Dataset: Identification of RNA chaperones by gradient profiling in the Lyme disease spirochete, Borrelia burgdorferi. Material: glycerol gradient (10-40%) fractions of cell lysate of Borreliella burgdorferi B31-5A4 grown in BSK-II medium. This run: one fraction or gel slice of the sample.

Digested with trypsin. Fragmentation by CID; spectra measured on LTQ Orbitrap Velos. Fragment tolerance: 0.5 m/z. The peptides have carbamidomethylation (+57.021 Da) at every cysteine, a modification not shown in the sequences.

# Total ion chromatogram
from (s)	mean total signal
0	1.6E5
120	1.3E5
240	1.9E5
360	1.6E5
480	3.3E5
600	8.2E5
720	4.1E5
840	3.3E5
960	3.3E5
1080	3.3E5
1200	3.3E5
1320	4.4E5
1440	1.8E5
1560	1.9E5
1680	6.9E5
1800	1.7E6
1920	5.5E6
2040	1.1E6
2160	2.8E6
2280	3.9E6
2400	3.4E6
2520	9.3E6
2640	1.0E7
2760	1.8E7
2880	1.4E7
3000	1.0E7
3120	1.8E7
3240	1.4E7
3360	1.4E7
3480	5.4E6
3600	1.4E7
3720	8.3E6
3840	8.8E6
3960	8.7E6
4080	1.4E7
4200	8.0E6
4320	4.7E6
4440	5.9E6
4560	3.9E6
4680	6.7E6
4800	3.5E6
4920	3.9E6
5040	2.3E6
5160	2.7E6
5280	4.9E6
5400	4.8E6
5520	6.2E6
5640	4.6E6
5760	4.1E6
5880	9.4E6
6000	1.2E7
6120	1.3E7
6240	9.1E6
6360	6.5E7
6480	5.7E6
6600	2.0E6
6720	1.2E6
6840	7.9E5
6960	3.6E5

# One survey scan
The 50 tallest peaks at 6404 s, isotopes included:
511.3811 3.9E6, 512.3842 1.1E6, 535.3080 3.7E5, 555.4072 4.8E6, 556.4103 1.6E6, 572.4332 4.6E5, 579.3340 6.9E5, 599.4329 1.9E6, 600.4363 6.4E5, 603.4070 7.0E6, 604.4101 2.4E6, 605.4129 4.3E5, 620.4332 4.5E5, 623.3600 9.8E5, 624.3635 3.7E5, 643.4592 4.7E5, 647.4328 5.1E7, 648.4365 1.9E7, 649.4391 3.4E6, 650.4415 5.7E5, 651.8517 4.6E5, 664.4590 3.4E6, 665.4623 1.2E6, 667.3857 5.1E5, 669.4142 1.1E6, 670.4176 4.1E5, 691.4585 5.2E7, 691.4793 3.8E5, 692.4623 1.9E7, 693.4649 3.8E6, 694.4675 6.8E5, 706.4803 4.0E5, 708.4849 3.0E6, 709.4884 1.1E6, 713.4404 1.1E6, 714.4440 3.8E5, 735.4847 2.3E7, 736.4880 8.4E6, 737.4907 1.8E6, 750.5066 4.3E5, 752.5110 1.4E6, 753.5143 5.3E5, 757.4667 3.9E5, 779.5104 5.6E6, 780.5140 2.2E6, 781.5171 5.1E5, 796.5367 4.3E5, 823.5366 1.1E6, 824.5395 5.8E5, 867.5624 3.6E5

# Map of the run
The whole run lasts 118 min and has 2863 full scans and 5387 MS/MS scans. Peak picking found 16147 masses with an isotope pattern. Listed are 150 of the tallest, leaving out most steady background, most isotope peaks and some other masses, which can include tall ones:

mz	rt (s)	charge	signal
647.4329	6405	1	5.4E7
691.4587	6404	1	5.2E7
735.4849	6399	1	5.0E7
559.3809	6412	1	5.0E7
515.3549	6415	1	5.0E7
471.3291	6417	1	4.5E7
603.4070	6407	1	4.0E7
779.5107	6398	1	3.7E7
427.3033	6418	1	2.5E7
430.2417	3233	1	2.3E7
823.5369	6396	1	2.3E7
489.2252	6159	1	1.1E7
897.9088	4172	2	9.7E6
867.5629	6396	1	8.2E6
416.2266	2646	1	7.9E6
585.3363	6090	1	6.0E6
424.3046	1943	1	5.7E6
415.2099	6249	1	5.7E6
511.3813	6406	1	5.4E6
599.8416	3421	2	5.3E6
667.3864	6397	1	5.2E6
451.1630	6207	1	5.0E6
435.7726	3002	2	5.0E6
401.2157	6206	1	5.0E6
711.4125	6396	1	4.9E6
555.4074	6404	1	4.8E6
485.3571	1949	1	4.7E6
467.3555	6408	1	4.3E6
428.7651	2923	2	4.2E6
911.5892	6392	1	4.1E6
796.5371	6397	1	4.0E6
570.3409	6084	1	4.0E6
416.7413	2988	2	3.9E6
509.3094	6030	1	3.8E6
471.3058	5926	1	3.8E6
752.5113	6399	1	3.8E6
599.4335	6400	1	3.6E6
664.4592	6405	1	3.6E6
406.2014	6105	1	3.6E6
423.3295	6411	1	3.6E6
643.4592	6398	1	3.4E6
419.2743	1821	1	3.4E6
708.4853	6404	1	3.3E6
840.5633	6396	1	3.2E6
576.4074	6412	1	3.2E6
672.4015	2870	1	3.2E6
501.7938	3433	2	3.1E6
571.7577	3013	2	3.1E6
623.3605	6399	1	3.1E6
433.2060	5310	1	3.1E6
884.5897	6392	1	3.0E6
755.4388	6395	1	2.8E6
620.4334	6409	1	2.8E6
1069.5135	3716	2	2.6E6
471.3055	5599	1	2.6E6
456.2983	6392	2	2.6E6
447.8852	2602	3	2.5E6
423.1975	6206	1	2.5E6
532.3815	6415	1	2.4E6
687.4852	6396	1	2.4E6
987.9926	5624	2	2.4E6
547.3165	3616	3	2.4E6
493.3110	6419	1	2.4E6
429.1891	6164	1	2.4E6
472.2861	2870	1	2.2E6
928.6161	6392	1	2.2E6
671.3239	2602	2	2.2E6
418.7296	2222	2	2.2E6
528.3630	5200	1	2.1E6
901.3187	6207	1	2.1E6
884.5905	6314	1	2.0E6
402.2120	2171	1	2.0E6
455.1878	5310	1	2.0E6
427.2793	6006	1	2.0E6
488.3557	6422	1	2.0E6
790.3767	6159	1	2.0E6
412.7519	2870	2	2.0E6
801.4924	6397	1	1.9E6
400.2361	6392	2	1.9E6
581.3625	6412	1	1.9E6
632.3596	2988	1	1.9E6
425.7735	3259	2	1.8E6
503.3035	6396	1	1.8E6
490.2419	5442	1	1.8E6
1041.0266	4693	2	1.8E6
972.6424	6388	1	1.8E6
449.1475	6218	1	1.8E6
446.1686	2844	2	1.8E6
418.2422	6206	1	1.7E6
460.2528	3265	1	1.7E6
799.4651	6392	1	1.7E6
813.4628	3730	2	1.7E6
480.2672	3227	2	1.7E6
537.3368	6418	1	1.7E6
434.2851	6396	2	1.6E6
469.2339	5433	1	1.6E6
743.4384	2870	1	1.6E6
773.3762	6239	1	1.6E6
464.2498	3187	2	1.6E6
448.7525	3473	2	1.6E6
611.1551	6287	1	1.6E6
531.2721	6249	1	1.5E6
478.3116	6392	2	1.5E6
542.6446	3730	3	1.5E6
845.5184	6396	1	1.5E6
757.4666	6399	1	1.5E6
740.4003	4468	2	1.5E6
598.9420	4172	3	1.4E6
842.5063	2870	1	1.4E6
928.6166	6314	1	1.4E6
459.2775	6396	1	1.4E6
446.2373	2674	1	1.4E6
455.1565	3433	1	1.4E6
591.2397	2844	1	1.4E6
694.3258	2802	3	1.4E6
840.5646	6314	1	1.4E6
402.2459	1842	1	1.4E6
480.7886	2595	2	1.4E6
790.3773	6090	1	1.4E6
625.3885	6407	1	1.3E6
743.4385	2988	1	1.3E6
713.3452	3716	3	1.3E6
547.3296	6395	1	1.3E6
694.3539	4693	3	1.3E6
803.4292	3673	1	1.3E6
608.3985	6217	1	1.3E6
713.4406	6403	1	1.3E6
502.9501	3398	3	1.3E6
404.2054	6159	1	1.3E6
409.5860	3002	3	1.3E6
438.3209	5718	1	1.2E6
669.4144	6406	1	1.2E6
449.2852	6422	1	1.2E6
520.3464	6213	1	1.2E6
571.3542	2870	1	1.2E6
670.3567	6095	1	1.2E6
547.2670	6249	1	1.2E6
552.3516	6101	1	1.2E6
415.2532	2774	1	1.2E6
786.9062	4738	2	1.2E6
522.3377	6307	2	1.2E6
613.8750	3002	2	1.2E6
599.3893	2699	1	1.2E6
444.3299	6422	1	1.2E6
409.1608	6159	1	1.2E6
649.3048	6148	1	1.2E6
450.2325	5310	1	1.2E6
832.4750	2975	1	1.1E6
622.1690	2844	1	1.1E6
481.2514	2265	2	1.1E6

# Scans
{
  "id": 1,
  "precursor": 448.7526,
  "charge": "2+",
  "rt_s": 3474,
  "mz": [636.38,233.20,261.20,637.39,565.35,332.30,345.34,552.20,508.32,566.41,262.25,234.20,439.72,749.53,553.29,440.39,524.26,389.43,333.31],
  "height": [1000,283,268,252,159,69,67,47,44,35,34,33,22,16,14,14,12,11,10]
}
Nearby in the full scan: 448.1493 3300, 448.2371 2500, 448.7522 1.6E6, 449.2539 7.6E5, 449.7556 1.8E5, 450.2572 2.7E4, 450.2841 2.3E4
Marked peaks:
mz,ion
345.34,y3+
508.32,y4+
565.35,y5+
636.38,y6+
261.20,b2+
332.30,b3+
552.20,b5+
233.20,a2+
439.72,precursor-H2O++
553.29,b5+ isotope
566.41,y5+ isotope
637.39,y6+ isotope
Putative peptide: FLAGYGIR (prob. 99%)
Protein: Probable M18 family aminopeptidase 1 (apeA, P0C925)

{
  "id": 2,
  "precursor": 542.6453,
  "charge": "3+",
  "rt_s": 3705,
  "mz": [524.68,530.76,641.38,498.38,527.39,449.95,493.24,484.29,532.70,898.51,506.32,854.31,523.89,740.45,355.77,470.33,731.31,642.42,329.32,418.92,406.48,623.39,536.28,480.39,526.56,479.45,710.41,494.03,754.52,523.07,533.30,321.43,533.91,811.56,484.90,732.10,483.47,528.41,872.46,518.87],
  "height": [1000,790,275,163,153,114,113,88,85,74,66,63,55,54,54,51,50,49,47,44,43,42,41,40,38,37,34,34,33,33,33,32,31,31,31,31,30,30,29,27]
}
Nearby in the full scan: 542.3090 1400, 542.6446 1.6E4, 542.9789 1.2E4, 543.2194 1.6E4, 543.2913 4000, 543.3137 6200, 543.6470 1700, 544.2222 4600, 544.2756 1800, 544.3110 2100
Marked peaks:
mz,ion
527.39,y5+
754.52,y7+
811.56,y8+
406.48,y8++
898.51,y9+
449.95,y9++
872.46,b9+
710.41,b7-H2O+
484.29,b10-H2O++ or y10-H2O++
493.24,y10++ or b10++
641.38,y6+ or b6+
528.41,y5+ isotope
Putative peptide: EGLKNVSSGINPIGIK (prob. 90%)
Protein: Chaperonin GroEL (groEL, P0C923)

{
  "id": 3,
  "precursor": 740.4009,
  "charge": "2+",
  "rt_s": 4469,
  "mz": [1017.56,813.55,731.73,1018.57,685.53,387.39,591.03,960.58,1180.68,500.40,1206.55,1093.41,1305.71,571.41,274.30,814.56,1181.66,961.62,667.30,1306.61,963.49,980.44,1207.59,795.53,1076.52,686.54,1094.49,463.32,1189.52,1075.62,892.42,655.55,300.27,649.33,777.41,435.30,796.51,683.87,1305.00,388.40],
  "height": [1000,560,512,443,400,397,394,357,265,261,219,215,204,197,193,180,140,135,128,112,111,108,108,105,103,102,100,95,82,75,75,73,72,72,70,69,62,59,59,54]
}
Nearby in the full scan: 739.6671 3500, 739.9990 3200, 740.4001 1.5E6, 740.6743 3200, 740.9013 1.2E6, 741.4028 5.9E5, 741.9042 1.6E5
Marked peaks:
mz,ion
274.30,y2+
387.39,y3+
500.40,y4+
571.41,y5+
685.53,y6+
813.55,y7+
960.58,y8+
1017.56,y9+
1180.68,y10+
591.03,y10++
655.55,y11++
683.87,y12++
300.27,b3+
463.32,b4+
667.30,b6+
980.44,b9+
1093.41,b10+
1206.55,b11+
1305.71,b12+
649.33,b6-H2O+
777.41,b7-H2O+
892.42,b8-NH3+
963.49,b9-NH3+
1075.62,b10-H2O+
1076.52,b10-NH3+
1189.52,b11-NH3+
435.30,a4+
795.53,b7+ or y7-H2O+
731.73,precursor-H2O++
388.40,y3+ isotope
686.54,y6+ isotope
814.56,y7+ isotope
961.62,y8+ isotope
1018.57,y9+ isotope
1094.49,b10+ isotope
1181.66,y10+ isotope
1207.59,b11+ isotope
1306.61,b12+ isotope
Putative peptide: LGEYGFQNALIVR (prob. 99%)
Protein: Albumin (ALB, P02769, Bos taurus), a common contaminant

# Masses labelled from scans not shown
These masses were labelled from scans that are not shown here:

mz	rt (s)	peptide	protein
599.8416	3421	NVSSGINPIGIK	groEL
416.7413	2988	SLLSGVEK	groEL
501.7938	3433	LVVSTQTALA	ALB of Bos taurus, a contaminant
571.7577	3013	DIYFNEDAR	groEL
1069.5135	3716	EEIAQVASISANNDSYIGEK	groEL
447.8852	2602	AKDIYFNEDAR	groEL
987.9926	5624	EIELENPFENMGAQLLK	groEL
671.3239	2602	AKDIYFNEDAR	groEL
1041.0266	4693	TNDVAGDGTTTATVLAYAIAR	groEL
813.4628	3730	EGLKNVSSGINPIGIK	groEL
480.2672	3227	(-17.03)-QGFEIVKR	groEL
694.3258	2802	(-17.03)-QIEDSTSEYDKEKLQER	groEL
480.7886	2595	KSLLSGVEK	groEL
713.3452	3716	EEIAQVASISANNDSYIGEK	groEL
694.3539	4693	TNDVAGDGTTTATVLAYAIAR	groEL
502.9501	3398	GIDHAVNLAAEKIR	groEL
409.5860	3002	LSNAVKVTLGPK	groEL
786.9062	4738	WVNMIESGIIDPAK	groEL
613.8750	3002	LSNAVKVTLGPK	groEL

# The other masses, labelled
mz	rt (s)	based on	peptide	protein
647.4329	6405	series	likely an ethoxylated polymer, in a series 44.026 Da apart in neutral mass	-
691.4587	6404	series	likely an ethoxylated polymer, in a series 44.026 Da apart in neutral mass	-
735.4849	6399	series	likely an ethoxylated polymer, in a series 44.026 Da apart in neutral mass	-
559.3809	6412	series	likely an ethoxylated polymer, in a series 44.026 Da apart in neutral mass	-
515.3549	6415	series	likely an ethoxylated polymer, in a series 44.026 Da apart in neutral mass	-
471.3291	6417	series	likely an ethoxylated polymer, in a series 44.026 Da apart in neutral mass	-
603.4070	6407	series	likely an ethoxylated polymer, in a series 44.026 Da apart in neutral mass	-
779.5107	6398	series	likely an ethoxylated polymer, in a series 44.026 Da apart in neutral mass	-
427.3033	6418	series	likely an ethoxylated polymer, in a series 44.026 Da apart in neutral mass	-
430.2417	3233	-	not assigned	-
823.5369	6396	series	likely an ethoxylated polymer, in a series 44.026 Da apart in neutral mass	-
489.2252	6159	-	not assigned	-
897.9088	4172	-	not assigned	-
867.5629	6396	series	likely an ethoxylated polymer, in a series 44.026 Da apart in neutral mass	-
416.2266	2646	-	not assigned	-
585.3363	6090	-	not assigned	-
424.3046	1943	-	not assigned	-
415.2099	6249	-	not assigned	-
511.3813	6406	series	likely an ethoxylated polymer, in a series 44.026 Da apart in neutral mass	-
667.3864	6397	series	likely an ethoxylated polymer, in a series 44.026 Da apart in neutral mass	-
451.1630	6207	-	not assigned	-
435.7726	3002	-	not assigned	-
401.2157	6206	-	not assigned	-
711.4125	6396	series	likely an ethoxylated polymer, in a series 44.026 Da apart in neutral mass	-
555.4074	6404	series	likely an ethoxylated polymer, in a series 44.026 Da apart in neutral mass	-
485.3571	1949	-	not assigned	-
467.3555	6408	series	likely an ethoxylated polymer, in a series 44.026 Da apart in neutral mass	-
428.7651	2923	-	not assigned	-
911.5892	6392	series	likely an ethoxylated polymer, in a series 44.026 Da apart in neutral mass	-
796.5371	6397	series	likely an ethoxylated polymer, in a series 44.026 Da apart in neutral mass	-
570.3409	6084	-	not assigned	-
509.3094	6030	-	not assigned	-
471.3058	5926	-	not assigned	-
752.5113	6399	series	likely an ethoxylated polymer, in a series 44.026 Da apart in neutral mass	-
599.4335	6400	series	likely an ethoxylated polymer, in a series 44.026 Da apart in neutral mass	-
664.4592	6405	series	likely an ethoxylated polymer, in a series 44.026 Da apart in neutral mass	-
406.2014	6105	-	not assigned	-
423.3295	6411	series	likely an ethoxylated polymer, in a series 44.026 Da apart in neutral mass	-
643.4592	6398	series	likely an ethoxylated polymer, in a series 44.026 Da apart in neutral mass	-
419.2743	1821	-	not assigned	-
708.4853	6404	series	likely an ethoxylated polymer, in a series 44.026 Da apart in neutral mass	-
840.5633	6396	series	likely an ethoxylated polymer, in a series 44.026 Da apart in neutral mass	-
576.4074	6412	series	likely an ethoxylated polymer, in a series 44.026 Da apart in neutral mass	-
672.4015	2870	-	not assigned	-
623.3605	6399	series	likely an ethoxylated polymer, in a series 44.026 Da apart in neutral mass	-
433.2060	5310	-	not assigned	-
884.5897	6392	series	likely an ethoxylated polymer, in a series 44.026 Da apart in neutral mass	-
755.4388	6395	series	likely an ethoxylated polymer, in a series 44.026 Da apart in neutral mass	-
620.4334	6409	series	likely an ethoxylated polymer, in a series 44.026 Da apart in neutral mass	-
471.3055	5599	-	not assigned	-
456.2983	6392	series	likely an ethoxylated polymer, in a series 44.026 Da apart in neutral mass	-
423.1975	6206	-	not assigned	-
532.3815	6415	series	likely an ethoxylated polymer, in a series 44.026 Da apart in neutral mass	-
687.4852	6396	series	likely an ethoxylated polymer, in a series 44.026 Da apart in neutral mass	-
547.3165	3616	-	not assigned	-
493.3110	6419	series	likely an ethoxylated polymer, in a series 44.026 Da apart in neutral mass	-
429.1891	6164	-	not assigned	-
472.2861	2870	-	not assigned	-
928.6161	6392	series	likely an ethoxylated polymer, in a series 44.026 Da apart in neutral mass	-
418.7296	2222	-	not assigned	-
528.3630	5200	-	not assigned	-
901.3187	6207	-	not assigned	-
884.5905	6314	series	likely an ethoxylated polymer, in a series 44.026 Da apart in neutral mass	-
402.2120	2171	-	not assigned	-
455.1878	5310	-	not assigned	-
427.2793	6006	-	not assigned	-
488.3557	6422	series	likely an ethoxylated polymer, in a series 44.026 Da apart in neutral mass	-
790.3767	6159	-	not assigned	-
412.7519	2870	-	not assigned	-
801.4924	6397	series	likely an ethoxylated polymer, in a series 44.026 Da apart in neutral mass	-
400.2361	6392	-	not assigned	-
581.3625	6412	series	likely an ethoxylated polymer, in a series 44.026 Da apart in neutral mass	-
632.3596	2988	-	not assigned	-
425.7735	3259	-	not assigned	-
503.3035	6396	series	likely an ethoxylated polymer, in a series 44.026 Da apart in neutral mass	-
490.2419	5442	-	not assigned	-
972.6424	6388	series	likely an ethoxylated polymer, in a series 44.026 Da apart in neutral mass	-
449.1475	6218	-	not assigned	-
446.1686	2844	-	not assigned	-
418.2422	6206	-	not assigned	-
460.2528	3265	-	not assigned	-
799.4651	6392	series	likely an ethoxylated polymer, in a series 44.026 Da apart in neutral mass	-
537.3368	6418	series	likely an ethoxylated polymer, in a series 44.026 Da apart in neutral mass	-
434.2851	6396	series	likely an ethoxylated polymer, in a series 44.026 Da apart in neutral mass	-
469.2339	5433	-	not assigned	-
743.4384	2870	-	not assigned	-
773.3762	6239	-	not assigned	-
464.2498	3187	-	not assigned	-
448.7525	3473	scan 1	FLAGYGIR	apeA
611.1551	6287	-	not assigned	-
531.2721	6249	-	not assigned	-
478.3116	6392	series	likely an ethoxylated polymer, in a series 44.026 Da apart in neutral mass	-
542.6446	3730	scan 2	EGLKNVSSGINPIGIK	groEL
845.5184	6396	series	likely an ethoxylated polymer, in a series 44.026 Da apart in neutral mass	-
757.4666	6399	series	likely an ethoxylated polymer, in a series 44.026 Da apart in neutral mass	-
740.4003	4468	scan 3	LGEYGFQNALIVR	ALB of Bos taurus, a contaminant
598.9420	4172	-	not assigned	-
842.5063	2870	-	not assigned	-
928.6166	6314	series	likely an ethoxylated polymer, in a series 44.026 Da apart in neutral mass	-
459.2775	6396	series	likely an ethoxylated polymer, in a series 44.026 Da apart in neutral mass	-
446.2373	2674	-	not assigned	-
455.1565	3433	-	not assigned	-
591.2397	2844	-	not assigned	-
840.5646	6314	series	likely an ethoxylated polymer, in a series 44.026 Da apart in neutral mass	-
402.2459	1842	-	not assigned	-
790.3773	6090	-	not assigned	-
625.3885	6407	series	likely an ethoxylated polymer, in a series 44.026 Da apart in neutral mass	-
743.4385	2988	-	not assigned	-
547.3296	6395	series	likely an ethoxylated polymer, in a series 44.026 Da apart in neutral mass	-
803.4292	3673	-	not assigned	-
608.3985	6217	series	likely an ethoxylated polymer, in a series 44.026 Da apart in neutral mass	-
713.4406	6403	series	likely an ethoxylated polymer, in a series 44.026 Da apart in neutral mass	-
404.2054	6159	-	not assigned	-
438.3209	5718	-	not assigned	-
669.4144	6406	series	likely an ethoxylated polymer, in a series 44.026 Da apart in neutral mass	-
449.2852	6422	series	likely an ethoxylated polymer, in a series 44.026 Da apart in neutral mass	-
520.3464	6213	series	likely an ethoxylated polymer, in a series 44.026 Da apart in neutral mass	-
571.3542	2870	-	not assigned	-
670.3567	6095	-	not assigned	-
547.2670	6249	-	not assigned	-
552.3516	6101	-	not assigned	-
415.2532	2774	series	likely an ethoxylated polymer, in a series 44.026 Da apart in neutral mass	-
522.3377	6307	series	likely an ethoxylated polymer, in a series 44.026 Da apart in neutral mass	-
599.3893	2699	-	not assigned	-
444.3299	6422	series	likely an ethoxylated polymer, in a series 44.026 Da apart in neutral mass	-
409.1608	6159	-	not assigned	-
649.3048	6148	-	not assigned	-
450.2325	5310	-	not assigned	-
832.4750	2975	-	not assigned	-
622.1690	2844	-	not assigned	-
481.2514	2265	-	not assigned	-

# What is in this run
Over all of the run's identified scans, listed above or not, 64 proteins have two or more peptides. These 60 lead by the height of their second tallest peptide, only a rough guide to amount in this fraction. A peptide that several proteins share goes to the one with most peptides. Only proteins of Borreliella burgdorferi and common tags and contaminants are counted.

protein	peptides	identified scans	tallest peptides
Chaperonin GroEL (groEL, P0C923)	170	360	5.3E6 3.9E6 3.1E6
Albumin (ALB, P02769, Bos taurus), a common contaminant	83	139	3.1E6 1.7E6 1.7E6
Probable M18 family aminopeptidase 1 (apeA, P0C925)	66	98	1.6E6 4.4E5 3.6E5
Glyceraldehyde-3-phosphate dehydrogenase (gap, P46795)	18	23	6.9E5 2.9E5 1.6E5
SIMPL domain-containing protein (BB_K13, O50817)	6	7	2.0E5 1.7E5 2.7E4
Enolase (eno, O51312)	21	29	1.9E5 1.3E5 1.0E5
Uncharacterized protein BBD21 (BB_D21, P70843)	4	4	1.6E5 1.2E5 2.3E4
Co-chaperonin GroES (groES, O51683)	6	6	1.4E5 1.1E5 2.1E4
Keratin, type II cytoskeletal 1 (KRT1, P04264, Homo sapiens), a common contaminant	13	13	1.0E5 8.3E4 6.5E4
Cell shape-determining protein MreB (mreB, O51657)	15	21	2.2E5 8.0E4 6.1E4
Trypsin (P00761, Sus scrofa), a common contaminant	8	14	9.0E6 7.5E4 6.9E4
Chaperone protein DnaK (dnaK, P0C922)	18	21	7.9E4 7.4E4 5.1E4
Keratin, type I cytoskeletal 10 (KRT10, P13645, Homo sapiens), a common contaminant	10	10	6.5E4 6.2E4 3.0E4
Outer surface protein A (ospA, P0CL66)	13	17	6.9E4 5.7E4 5.2E4
Polyribonucleotide nucleotidyltransferase (pnp, O51745)	16	17	9.3E4 5.5E4 4.6E4
DNA-directed RNA polymerase subunit beta (rpoB, Q59191)	14	19	7.2E4 5.4E4 5.1E4
ATP-dependent zinc metalloprotease FtsH (ftsH, B7J0N5)	10	12	5.6E4 5.3E4 2.4E4
Pyruvate kinase (pyk, O51323)	12	12	1.0E5 4.9E4 2.6E4
DNA-directed RNA polymerase subunit beta' (rpoC, O51349)	15	15	2.1E5 4.8E4 3.3E4
RNA-binding protein KhpA (khpA, O51639)	9	13	1.3E5 4.8E4 4.1E4
Small ribosomal subunit protein uS10 (rpsJ, P94266)	4	5	6.5E4 4.6E4 9700
Probable M18 family aminopeptidase 2 (apeB, O51572)	11	11	5.4E4 4.4E4 4.2E4
Neutrophil activating protein A (NapA) (napA, O51633)	5	6	8.7E4 3.6E4 2.7E4
Transthyretin (TTR, O46375, Bos taurus), a common contaminant	7	12	1.6E5 3.5E4 2.1E4
Flagellar filament 41 kDa core protein (fla, P11089)	5	5	6.4E4 3.3E4 7700
Periplasmic serine protease DO (BB_0104, O51131)	7	8	6.0E4 2.9E4 2.7E4
Putative septation protein SpoVG (spoVG, O51726)	3	4	5.5E4 2.9E4 5800
Elongation factor Tu (tuf, P50062)	9	11	3.6E4 2.8E4 2.7E4
DNA gyrase subunit A (gyrA, O51396)	5	6	5.1E4 2.5E4 1.5E4
Small ribosomal subunit protein uS7 (rpsG, O51347)	4	4	6.0E4 2.4E4 5100
Oligopeptide permease homolog F (oppF, O31310)	4	4	3.4E4 2.3E4 2.3E4
Small ribosomal subunit protein uS2 (rpsB, O51149)	6	7	2.5E4 2.1E4 1.8E4
DNA-directed RNA polymerase subunit alpha (rpoA, O51455)	5	6	8.5E4 2.1E4 9500
Small ribosomal subunit protein uS13 (rpsM, O51453)	3	3	5.9E4 2.1E4 1.9E4
Glycerol-3-phosphate dehydrogenase (glpA, A5JJM3)	3	3	5.6E4 2.0E4 3200
Large ribosomal subunit protein uL6 (rplF, O51446)	4	4	2.0E4 1.7E4 1.3E4
RNA-binding protein KhpB (khpB, O51399)	3	3	1.7E4 1.5E4 7100
Keratin, type I cytoskeletal 9 (KRT9, P35527, Homo sapiens), a common contaminant	6	6	3.4E4 1.4E4 1.2E4
C4-type zinc ribbon domain-containing protein (BB_0713, O51655)	3	4	1.4E4 1.4E4 1.2E4
Keratin, type II cytoskeletal 2 epidermal (KRT2, P35908, Homo sapiens), a common contaminant	2	2	2.8E4 1.4E4
Phosphoglycerate kinase (pgk, Q59181)	2	2	3.9E4 1.3E4
Small ribosomal subunit protein bS6 (rpsF, O51142)	2	2	1.9E4 1.3E4
Glycine betaine, L-proline ABC transporter, ATP-binding protein (BB_0146, O51171)	4	4	6.0E4 1.2E4 1.0E4
Large ribosomal subunit protein bL25 (rplY, O51727)	3	3	1.6E4 1.2E4 6300
Small ribosomal subunit protein bS18 (rpsR, O51140)	2	3	1.6E4 1.2E4
Alpha-2-macroglobulin (A2M, Q7SIH1, Bos taurus), a common contaminant	3	3	2.2E4 1.1E4 7700
Small ribosomal subunit protein uS17 (rpsQ, O51440)	3	3	1.1E5 1.0E4 1.0E4
Small ribosomal subunit protein bS16 (rpsP, O51638)	3	5	1.4E4 9800 0
p66 protein (Q44881)	3	3	1.6E4 9400 6500
Albumin (ALB, P02768, Homo sapiens), a common contaminant	2	2	1.2E5 9400
Glycerol kinase (glpK, O51257)	3	3	9300 9000 7300
Putative outer membrane protein BBA52 (BB_A52, Q44845)	3	3	2.3E4 8700 8600
ABC transporter, ATP-binding protein (BB_0466, O51422)	4	4	2.9E4 7900 5300
MoxR protein (moxR, Q44925)	2	2	2.2E4 7900
Large ribosomal subunit protein bL12 (rplL, O51351)	2	3	8.3E4 7800
tRNA uridine 5-carboxymethylaminomethyl modification enzyme MnmG (mnmG, P53362)	2	2	1.3E4 6300
Small ribosomal subunit protein uS15 (rpsO, O51744)	2	2	9900 4800
Sugar ABC transporter, ATP-binding protein (rbsA, O51620)	2	2	2.1E4 4500
GTPase Der (der, O51461)	3	3	8700 4100 0
Chemotaxis response regulator (BB_0570, O51517)	2	2	5700 2900